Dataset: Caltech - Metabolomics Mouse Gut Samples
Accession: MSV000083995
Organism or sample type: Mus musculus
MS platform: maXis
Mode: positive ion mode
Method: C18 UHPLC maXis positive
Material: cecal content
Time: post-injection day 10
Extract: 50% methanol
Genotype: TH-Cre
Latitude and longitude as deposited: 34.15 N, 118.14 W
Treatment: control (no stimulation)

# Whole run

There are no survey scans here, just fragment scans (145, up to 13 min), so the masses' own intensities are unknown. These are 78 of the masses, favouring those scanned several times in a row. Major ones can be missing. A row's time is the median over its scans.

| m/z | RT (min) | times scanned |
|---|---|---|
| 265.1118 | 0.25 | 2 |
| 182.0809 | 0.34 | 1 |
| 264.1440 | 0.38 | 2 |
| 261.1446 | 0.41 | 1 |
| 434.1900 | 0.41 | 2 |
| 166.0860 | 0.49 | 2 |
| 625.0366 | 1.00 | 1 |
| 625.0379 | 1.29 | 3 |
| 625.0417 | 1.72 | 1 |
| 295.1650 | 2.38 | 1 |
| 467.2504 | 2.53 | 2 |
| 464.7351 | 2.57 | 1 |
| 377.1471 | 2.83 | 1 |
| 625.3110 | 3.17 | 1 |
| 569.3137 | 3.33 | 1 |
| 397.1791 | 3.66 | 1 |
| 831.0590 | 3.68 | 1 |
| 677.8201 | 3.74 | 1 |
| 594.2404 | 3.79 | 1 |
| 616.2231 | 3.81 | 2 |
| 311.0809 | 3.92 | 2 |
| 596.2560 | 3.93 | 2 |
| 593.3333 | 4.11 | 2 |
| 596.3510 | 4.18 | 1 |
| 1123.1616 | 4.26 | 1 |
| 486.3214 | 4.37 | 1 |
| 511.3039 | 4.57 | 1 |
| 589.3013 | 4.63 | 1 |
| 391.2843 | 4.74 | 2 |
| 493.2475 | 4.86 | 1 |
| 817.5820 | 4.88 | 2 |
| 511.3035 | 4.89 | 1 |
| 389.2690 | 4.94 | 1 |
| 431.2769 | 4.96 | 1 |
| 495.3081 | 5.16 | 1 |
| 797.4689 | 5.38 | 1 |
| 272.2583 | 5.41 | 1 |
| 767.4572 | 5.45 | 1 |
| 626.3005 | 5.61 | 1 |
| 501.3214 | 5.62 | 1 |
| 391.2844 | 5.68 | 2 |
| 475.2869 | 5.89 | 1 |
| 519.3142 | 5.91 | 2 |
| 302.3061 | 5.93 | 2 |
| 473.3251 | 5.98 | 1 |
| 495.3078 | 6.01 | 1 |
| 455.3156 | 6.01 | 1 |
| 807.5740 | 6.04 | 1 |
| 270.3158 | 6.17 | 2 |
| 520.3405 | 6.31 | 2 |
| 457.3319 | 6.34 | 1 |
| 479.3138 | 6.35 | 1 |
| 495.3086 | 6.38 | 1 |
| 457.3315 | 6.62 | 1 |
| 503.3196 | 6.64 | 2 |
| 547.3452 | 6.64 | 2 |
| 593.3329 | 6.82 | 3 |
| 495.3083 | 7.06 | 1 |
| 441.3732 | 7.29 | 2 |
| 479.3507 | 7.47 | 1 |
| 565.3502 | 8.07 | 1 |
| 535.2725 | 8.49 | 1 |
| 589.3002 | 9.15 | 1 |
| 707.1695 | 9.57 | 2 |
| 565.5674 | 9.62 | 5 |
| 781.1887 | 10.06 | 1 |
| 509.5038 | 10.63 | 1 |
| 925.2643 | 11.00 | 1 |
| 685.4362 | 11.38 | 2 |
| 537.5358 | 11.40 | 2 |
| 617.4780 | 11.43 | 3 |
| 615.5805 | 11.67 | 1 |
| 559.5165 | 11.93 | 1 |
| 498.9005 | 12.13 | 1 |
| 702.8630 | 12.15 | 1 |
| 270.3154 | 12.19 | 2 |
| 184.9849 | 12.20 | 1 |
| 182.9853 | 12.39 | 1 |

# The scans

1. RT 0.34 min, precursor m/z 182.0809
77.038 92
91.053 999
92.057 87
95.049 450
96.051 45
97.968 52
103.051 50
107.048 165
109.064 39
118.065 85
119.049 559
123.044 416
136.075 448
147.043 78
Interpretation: [M+H]+, C9H11NO3, NC(Cc1ccc(O)cc1)C(=O)O, Tyrosine [level 2]. Compound class: Carboxylic acids and derivatives.
Peak formulas, by exact mass: 77.038 = C6H5+ phenyl; 91.053 = C7H7+ benzyl/tropylium; 95.049 = C6H7O+ (loss of C3H5NO2); 107.048 = C7H7O+ hydroxybenzyl; 109.064 = C7H9O+ (loss of C2H3NO2); 118.065 = C8H8N+ (loss of CH2O2 + H2O); 119.049 = C8H7O+ (loss of CH5NO2); 123.044 = C7H7O2+ (loss of C2H5NO); 136.075 = C8H10NO+ tyrosine immonium; 147.043 = C9H7O2+ (loss of H2O + NH3)

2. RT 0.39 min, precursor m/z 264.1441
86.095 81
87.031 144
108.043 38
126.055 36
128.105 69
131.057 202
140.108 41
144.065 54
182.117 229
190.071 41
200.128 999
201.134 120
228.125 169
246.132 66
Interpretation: Level 3: related to the [M+H]+ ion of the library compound, CC(C)(C)C(N)C(=O)OCC(=O)C(O)C(O)C(O)CO, with -CH2O (-30.0106 Da). Formula C11H21NO6, [M+H]+. Treat the relationship as a lead only.
Peak formulas, by exact mass: 86.095 = C5H12N+; 126.055 = C6H8NO2+; 182.117 = C10H16NO2+; 200.128 = C10H18NO3+ (loss of CH2O2 + H2O); 246.132 = C11H20NO5+ (loss of H2O)

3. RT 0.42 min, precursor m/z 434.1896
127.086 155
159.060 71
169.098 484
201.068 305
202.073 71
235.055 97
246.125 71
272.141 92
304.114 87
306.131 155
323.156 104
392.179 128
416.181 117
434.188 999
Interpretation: Likely formula C17H31N5O4S2 ([M+H]+, ion C17H32N5O4S2+). (p = 0.83).
Peak formulas, by exact mass: 127.086 = C6H11N2O+; 169.098 = C8H13N2O2+; 201.068 = C8H13N2O2S+; 272.141 = C12H22N3O2S+; 304.114 = C12H22N3O2S2+; 323.156 = C12H27N4O2S2+; 434.188 = precursor

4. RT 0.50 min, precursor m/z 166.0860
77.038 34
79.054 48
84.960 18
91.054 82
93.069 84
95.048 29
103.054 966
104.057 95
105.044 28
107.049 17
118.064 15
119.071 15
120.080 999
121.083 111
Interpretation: [M+H]+, C9H11NO2, NC(Cc1ccccc1)C(=O)O, Phenylalanine [level 2]. Compound class: Carboxylic acids and derivatives.
Peak formulas, by exact mass: 79.054 = C6H7+ (loss of C3H5NO2); 91.054 = C7H7+ benzyl/tropylium; 93.069 = C7H9+ (loss of C2H3NO2); 103.054 = C8H7+ (loss of CH5NO2); 120.080 = C8H10N+ phenylalanine immonium

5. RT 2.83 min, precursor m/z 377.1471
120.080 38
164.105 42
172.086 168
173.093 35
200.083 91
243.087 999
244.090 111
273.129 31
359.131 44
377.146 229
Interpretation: C17H20N4O6, seen as [M+H]+; assigned to Riboflavin, Cc1cc2nc3c(=O)[nH]c(=O)nc-3n(CC(O)C(O)C(O)CO)c2cc1C. (p = 0.94). Likely class: Pteridines and derivatives.
Peak formulas, by exact mass: 172.086 = C10H10N3+; 243.087 = C12H11N4O2+; 377.146 = precursor
Ranked candidates for C17H20N4O6 [M+H]+: Riboflavin, Cc1cc2nc3c(=O)[nH]c(=O)nc-3n(CC(O)C(O)C(O)CO)c2cc1C: 0.94; none of these: 0.06

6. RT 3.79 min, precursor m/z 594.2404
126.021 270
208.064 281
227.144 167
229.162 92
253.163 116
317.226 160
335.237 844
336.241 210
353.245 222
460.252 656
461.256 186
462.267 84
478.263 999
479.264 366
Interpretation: Likely formula C26H43NO10S2 ([M+H]+, ion C26H44NO10S2+). (p = 0.86). Likely class: Steroids and steroid derivatives.
Peak formulas, by exact mass: 126.021 = C2H8NO3S+; 229.162 = C13H25OS+; 253.163 = C11H25O6+; 317.226 = C24H29+; 335.237 = C24H31O+; 353.245 = C24H33O2+; 462.267 = C22H40NO9+
Ranked candidates for C26H43NO10S2 [M+H]+: CC(CCC(=O)NCCS(=O)(=O)O)C1CCC2C3C(=O)CC4CC(OS(=O)(=O)O)CCC4(C)C3CC(O)C12C (in silico): 0.04; CC(CCC(=O)NCCS(=O)(=O)O)C1CCC2C3C(OS(=O)(=O)O)CC4CC(=O)CCC4(C)C3CC(O)C12C (in silico): 0.03; CC(CCC(=O)NCCS(=O)(=O)O)C1CCC2C3C(O)CC4CC(=O)CCC4(C)C3CC(OS(=O)(=O)O)C12C (in silico): 0.03; none of these: 0.90

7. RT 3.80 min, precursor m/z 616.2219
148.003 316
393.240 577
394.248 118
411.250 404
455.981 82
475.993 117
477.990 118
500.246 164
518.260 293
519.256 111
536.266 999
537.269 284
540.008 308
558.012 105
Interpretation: Elutes with scan 6, and the two masses fit one molecule, C26H43NO10S2, as [M+H]+ there and [M+Na]+ here. So this ion is probably C26H43NNaO10S2+.
Peak formulas, by exact mass: 411.250 = C24H36NaO4+; 519.256 = C26H40NaO9+ (loss of H3NOS2); 536.266 = C26H43NNaO7S+ (loss of SO3)

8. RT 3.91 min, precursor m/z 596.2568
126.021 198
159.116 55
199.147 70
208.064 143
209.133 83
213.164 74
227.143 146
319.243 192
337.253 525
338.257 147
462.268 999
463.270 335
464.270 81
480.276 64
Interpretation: Tentatively 3-Sulfocholyltaurine, CC(CCC(=O)NCCS(=O)(=O)O)C1CCC2C3C(O)CC4CC(OS(=O)(=O)O)CCC4(C)C3CC(O)C12C or a related isomer (C26H45NO10S2, [M+H]+). (p = 0.53). Likely class: Steroids and steroid derivatives.
Peak formulas, by exact mass: 126.021 = C2H8NO3S+; 159.116 = C12H15+; 199.147 = C15H19+; 208.064 = C7H14NO4S+; 209.133 = C16H17+; 213.164 = C16H21+; 319.243 = C21H35S+; 337.253 = C24H33O+
Ranked candidates for C26H45NO10S2 [M+H]+: 3-Sulfocholyltaurine, CC(CCC(=O)NCCS(=O)(=O)O)C1CCC2C3C(O)CC4CC(OS(=O)(=O)O)CCC4(C)C3CC(O)C12C: 0.40; CC(CCC(=O)NCCS(=O)(=O)O)C1CCC2C3C(OS(=O)(=O)O)CC4CC(O)CCC4(C)C3CC(O)C12C: 0.13; CC(CCC(=O)NCCS(=O)(=O)O)C1CCC2C3C(OS(=O)(=O)O)C(O)C4CC(O)CCC4(C)C3CCC12C: 0.06; none of these: 0.41

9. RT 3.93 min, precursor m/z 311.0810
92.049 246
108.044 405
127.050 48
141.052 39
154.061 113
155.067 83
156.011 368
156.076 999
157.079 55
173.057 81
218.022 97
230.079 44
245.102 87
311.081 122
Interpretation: Putatively Sulfadimethoxine (C12H14N4O4S, [M+H]+): O(C)c1cc(NS(=O)(=O)c2ccc(N)cc2)nc(OC)n1 The isomer Sulfadoxine (COc1ncnc(NS(=O)(=O)c2ccc(N)cc2)c1OC) fits about as well. Class: Benzene and substituted derivatives.
Peak formulas, by exact mass: 92.049 = C6H6N+; 108.044 = C6H6NO+; 127.050 = C5H7N2O2+; 154.061 = C6H8N3O2+; 156.011 = C6H6NO2S+; 156.076 = C6H10N3O2+; 218.022 = C6H8N3O4S+ (loss of C6H7N); 245.102 = C12H13N4O2+ (loss of H2O2S); 311.081 = precursor

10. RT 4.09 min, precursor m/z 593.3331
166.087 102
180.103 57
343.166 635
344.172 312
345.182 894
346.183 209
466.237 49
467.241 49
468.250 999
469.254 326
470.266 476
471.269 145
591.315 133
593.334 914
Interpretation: Likely formula C33H44N4O6 ([M+H]+, ion C33H45N4O6+). (p = 0.85). Likely class: Tetrapyrroles and derivatives.
Peak formulas, by exact mass: 343.166 = C19H23N2O4+; 344.172 = C19H24N2O4+•; 345.182 = C22H23N3O+•; 466.237 = C31H32NO3+; 467.241 = C28H35O6+; 593.334 = precursor
Ranked candidates for C33H44N4O6 [M+H]+: CCC1=C(C)C(=O)NC1CC1=NC(=Cc2[nH]c(CC3NC(=O)C(CC)C3C)c(C)c2CCC(=O)O)C(CCC(=O)O)=C1C (in silico): 0.12; CCC=C(C)C(Cc1[nH]c(C=C2N=C(CC3NC(=O)C(C)=C3CC)C(C)=C2CCC(=O)O)c(CCC(=O)O)c1C)NC=O: 0.04; none of these: 0.84

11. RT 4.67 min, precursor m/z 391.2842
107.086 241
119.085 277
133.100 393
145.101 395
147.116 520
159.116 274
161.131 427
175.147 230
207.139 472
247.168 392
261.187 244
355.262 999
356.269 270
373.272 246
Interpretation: [M+H-H2O]+, C24H40O5, CC(CCC(=O)O)C1CCC2C3C(O)CC4CC(O)CCC4(C)C3CC(O)C12C, cholic acid [level 2] Alternative with the same formula: 1,3,12-Trihydroxycholan-24-oic acid (CC(CCC(=O)O)C1CCC2C3CCC4CC(O)CC(O)C4(C)C3CC(O)C12C). Belongs to Lipids and lipid-like molecules > Steroids and steroid derivatives.
Peak formulas, by exact mass: 107.086 = C8H11+; 119.085 = C9H11+; 133.100 = C10H13+; 145.101 = C11H13+; 147.116 = C11H15+; 159.116 = C12H15+; 161.131 = C12H17+; 175.147 = C13H19+; 247.168 = C16H23O2+; 355.262 = C24H35O2+ (loss of 2 H2O); 356.269 = C24H36O2+•; 373.272 = C24H37O3+ (loss of H2O)

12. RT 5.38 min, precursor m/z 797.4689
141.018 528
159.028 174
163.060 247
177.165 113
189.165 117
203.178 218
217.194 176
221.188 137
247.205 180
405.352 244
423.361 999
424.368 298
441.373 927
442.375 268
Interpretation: Tentatively Soyasaponin III, CC1(C)CC(O)C2(C)CCC3(C)C(=CCC4C5(C)CCC(OC6OC(C(=O)O)C(O)C(O)C6OC6OC(CO)C(O)C(O)C6O)C(C)(CO)C5CCC43C)C2C1 or a related isomer (C42H68O14, [M+H]+). (p = 0.68).
Peak formulas, by exact mass: 141.018 = C6H5O4+; 159.028 = C6H7O5+; 163.060 = C6H11O5+; 203.178 = C15H23+; 217.194 = C16H25+; 221.188 = C15H25O+; 247.205 = C17H27O+; 423.361 = C30H47O+; 424.368 = C30H48O+•; 441.373 = C30H49O2+

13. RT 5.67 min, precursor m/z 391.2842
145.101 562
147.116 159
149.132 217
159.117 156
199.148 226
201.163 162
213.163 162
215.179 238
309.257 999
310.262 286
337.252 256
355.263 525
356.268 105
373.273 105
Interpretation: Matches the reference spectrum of 12-Ketolithocholic acid. Formula C24H38O4, ion [M+H]+, structure CC(CCC(=O)O)C1CCC2C3CCC4CC(O)CCC4(C)C3CC(=O)C12C. Compound class: Lipids and lipid-like molecules / Steroids and steroid derivatives.
Peak formulas, by exact mass: 145.101 = C11H13+; 147.116 = C11H15+; 149.132 = C11H17+; 159.117 = C12H15+; 199.148 = C15H19+; 201.163 = C15H21+; 213.163 = C16H21+; 215.179 = C16H23+; 309.257 = C23H33+; 337.252 = C24H33O+ (loss of 3 H2O); 355.263 = C24H35O2+ (loss of 2 H2O); 373.273 = C24H37O3+ (loss of H2O)

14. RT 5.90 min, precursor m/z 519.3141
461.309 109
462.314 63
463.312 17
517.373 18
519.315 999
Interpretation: Tentatively CCCCCCCCOCCOCCOCCOCCOCCOCCOCCOCC(=O)O (C24H48O10, [M+Na]+). (p = 0.59). Likely class: Carboxylic acids and derivatives.
Ranked candidates for C24H48O10 [M+Na]+: CCCCCCCCOCCOCCOCCOCCOCCOCCOCCOCC(=O)O: 0.59; none of these: 0.41

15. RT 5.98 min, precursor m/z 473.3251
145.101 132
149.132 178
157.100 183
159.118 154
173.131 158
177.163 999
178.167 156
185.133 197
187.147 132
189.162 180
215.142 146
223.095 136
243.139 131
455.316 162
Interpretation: Likely formula C29H44O5 ([M+H]+, ion C29H45O5+). (p = 0.91).
Peak formulas, by exact mass: 145.101 = C11H13+; 149.132 = C11H17+; 157.100 = C12H13+; 173.131 = C13H17+; 177.163 = C13H21+; 187.147 = C14H19+; 215.142 = C15H19O+; 223.095 = C12H15O4+

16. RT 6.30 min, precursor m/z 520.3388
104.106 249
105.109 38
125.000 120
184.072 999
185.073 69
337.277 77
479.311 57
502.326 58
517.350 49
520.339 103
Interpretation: LPC 18:2, C26H50NO7P, [M+H]+; lysophosphatidylcholine by its class-specific fragments.
Peak formulas, by exact mass: 104.106 = C5H14NO+; 125.000 = C2H6O4P+; 184.072 = C5H15NO4P+; 479.311 = C24H48O7P+ (loss of C2H3N); 502.326 = C26H49NO6P+ (loss of H2O); 520.339 = precursor

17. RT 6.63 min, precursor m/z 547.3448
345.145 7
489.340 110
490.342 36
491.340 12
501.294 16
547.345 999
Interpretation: Likely formula C26H52O10 ([M+Na]+, ion C26H52NaO10+). This scan alone may not settle the call. (p = 0.84).
Ranked candidates for C26H52O10 [M+Na]+: CCCCCCCCCCOCCOCCOCCOCCOCCOCCOCCOCC(=O)O: 0.37; none of these: 0.63

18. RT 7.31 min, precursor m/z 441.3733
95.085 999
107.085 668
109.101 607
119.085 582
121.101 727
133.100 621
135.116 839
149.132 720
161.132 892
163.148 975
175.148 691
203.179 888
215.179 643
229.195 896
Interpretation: C30H48O2, seen as [M+H]+. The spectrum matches Soyaspongenol C, CC1(C)C=CC2(C)CCC3(C)C(=CCC4C5(C)CCC(O)C(C)(CO)C5CCC43C)C2C1 (MSI level 2).
Peak formulas, by exact mass: 95.085 = C7H11+; 107.085 = C8H11+; 109.101 = C8H13+; 119.085 = C9H11+; 121.101 = C9H13+; 133.100 = C10H13+; 135.116 = C10H15+; 149.132 = C11H17+; 161.132 = C12H17+; 163.148 = C12H19+; 175.148 = C13H19+; 203.179 = C15H23+; 215.179 = C16H23+; 229.195 = C17H25+

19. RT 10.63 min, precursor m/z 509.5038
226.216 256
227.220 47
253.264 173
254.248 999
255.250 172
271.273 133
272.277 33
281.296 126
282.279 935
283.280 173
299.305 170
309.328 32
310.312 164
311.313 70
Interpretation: Tentatively N-[2-(tetradecanoylamino)ethyl]hexadecanamide, CCCCCCCCCCCCCCCC(=O)NCCNC(=O)CCCCCCCCCCCCC or a related isomer (C32H64N2O2, [M+H]+). (p = 0.50).
Peak formulas, by exact mass: 226.216 = C14H28NO+; 253.264 = C16H33N2+; 254.248 = C16H32NO+; 271.273 = C16H35N2O+; 282.279 = C18H36NO+; 299.305 = C18H39N2O+

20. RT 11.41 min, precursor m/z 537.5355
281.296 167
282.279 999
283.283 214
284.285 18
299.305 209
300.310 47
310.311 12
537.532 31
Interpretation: Tentatively N-[2-(hexadecanoylamino)ethyl]hexadecanamide, CCCCCCCCCCCCCCCC(=O)NCCNC(=O)CCCCCCCCCCCCCCC or a related isomer (C34H68N2O2, [M+H]+). (p = 0.68). Likely class: Fatty Acyls.
Peak formulas, by exact mass: 281.296 = C18H37N2+; 282.279 = C18H36NO+; 299.305 = C18H39N2O+; 537.532 = precursor

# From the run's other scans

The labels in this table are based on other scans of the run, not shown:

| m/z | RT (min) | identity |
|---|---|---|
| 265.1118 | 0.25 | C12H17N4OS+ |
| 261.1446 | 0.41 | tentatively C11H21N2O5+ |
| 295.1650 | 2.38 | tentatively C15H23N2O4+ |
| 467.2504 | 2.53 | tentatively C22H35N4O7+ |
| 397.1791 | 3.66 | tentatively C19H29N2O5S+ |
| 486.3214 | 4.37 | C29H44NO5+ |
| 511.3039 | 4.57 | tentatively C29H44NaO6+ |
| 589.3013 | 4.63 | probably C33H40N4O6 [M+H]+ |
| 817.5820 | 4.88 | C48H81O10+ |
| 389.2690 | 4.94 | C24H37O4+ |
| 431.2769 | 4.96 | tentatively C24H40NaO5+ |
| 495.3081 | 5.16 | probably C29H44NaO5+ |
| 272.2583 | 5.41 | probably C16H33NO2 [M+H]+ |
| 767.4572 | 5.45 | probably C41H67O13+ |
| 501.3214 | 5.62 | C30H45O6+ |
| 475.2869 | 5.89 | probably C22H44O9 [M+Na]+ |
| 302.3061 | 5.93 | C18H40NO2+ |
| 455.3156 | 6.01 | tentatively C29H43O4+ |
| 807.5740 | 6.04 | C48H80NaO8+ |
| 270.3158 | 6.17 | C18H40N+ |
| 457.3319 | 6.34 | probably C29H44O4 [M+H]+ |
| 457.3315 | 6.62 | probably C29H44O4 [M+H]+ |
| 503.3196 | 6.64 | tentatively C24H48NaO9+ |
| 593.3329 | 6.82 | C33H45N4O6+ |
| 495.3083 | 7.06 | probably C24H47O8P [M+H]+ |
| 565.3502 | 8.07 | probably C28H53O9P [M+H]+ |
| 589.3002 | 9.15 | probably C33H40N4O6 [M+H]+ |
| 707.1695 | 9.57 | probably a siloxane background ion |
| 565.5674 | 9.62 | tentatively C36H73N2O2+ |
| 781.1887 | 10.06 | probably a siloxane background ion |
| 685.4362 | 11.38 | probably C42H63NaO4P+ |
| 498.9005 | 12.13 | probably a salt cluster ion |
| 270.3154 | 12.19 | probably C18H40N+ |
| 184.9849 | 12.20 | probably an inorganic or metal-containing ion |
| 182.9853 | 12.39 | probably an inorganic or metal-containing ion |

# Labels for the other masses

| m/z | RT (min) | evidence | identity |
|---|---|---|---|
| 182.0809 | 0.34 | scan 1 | putatively Tyrosine, C9H11NO3 [M+H]+ |
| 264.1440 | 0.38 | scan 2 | probably C11H21NO6 [M+H]+ |
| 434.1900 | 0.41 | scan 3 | probably C17H31N5O4S2 [M+H]+ |
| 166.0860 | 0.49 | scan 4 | putatively Phenylalanine, C9H11NO2 [M+H]+ |
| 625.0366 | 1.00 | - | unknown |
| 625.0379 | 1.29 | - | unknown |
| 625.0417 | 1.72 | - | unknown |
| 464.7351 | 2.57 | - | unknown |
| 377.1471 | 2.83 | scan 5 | Riboflavin, C17H20N4O6 [M+H]+ |
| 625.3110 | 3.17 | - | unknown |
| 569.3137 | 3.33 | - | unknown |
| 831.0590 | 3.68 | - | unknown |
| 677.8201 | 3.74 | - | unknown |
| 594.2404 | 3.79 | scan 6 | probably C26H43NO10S2 [M+H]+ |
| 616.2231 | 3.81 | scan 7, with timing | probably [M+Na]+ of the molecule that gives 594.2404 (C26H43NO10S2) |
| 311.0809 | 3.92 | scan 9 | putatively Sulfadimethoxine or an isomer, C12H14N4O4S [M+H]+, often an added standard |
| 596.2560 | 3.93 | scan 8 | tentatively 3-Sulfocholyltaurine or an isomer, C26H45NO10S2 [M+H]+ |
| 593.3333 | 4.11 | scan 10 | probably C33H44N4O6 [M+H]+ |
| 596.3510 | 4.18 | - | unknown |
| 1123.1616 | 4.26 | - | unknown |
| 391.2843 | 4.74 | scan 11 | putatively cholic acid or an isomer, C24H40O5 [M+H-H2O]+ |
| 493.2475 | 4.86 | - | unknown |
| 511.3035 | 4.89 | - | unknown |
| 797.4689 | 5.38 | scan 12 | tentatively Soyasaponin III or an isomer, C42H68O14 [M+H]+ |
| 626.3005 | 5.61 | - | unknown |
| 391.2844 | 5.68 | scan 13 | putatively 12-Ketolithocholic acid, C24H38O4 [M+H]+ |
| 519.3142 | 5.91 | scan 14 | tentatively CCCCCCCCOCCOCCOCCOCCOCCOCCOCCOCC(=O)O, C24H48O10 [M+Na]+, usually a lab contaminant |
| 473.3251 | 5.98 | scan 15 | probably C29H44O5 [M+H]+ |
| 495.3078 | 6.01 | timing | probably [M+Na]+ of the molecule that gives 473.3251 (C29H44O5) |
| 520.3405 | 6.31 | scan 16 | LPC 18:2, C26H50NO7P [M+H]+ |
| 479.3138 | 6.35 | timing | probably [M+Na]+ of the molecule that gives 457.3319 (C29H44O4) |
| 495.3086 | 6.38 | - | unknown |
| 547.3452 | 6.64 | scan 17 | probably C26H52O10 [M+Na]+ |
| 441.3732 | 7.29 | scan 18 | putatively Soyaspongenol C, C30H48O2 [M+H]+ |
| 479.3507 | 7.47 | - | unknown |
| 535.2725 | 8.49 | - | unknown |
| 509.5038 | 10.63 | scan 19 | tentatively N-[2-(tetradecanoylamino)ethyl]hexadecanamide or an isomer, C32H64N2O2 [M+H]+, usually a lab contaminant |
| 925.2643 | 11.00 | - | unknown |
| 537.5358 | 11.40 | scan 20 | tentatively N-[2-(hexadecanoylamino)ethyl]hexadecanamide or an isomer, C34H68N2O2 [M+H]+, usually a lab contaminant |
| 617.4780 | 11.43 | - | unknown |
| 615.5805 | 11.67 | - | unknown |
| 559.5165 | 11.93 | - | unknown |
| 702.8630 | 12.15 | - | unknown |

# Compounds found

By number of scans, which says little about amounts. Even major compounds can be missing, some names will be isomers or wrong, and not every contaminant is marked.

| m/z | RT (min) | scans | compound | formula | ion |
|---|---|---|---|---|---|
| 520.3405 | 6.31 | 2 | LPC 18:2 | C26H50NO7P | [M+H]+ |
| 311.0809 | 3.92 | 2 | putatively Sulfadimethoxine or an isomer, often an added standard | C12H14N4O4S | [M+H]+ |
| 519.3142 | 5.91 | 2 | tentatively CCCCCCCCOCCOCCOCCOCCOCCOCCOCCOCC(=O)O, usually a lab contaminant | C24H48O10 | [M+Na]+ |
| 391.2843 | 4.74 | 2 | putatively cholic acid or an isomer | C24H40O5 | [M+H-H2O]+ |
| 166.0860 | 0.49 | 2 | putatively Phenylalanine | C9H11NO2 | [M+H]+ |
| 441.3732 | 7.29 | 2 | putatively Soyaspongenol C | C30H48O2 | [M+H]+ |
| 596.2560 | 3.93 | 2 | tentatively 3-Sulfocholyltaurine or an isomer | C26H45NO10S2 | [M+H]+ |
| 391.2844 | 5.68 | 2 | putatively 12-Ketolithocholic acid | C24H38O4 | [M+H]+ |
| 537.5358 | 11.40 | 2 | tentatively N-[2-(hexadecanoylamino)ethyl]hexadecanamide or an isomer, usually a lab contaminant | C34H68N2O2 | [M+H]+ |
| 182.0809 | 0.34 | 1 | putatively Tyrosine | C9H11NO3 | [M+H]+ |
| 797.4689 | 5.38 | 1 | tentatively Soyasaponin III or an isomer | C42H68O14 | [M+H]+ |
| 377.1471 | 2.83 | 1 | Riboflavin | C17H20N4O6 | [M+H]+ |
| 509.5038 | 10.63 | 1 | tentatively N-[2-(tetradecanoylamino)ethyl]hexadecanamide or an isomer, usually a lab contaminant | C32H64N2O2 | [M+H]+ |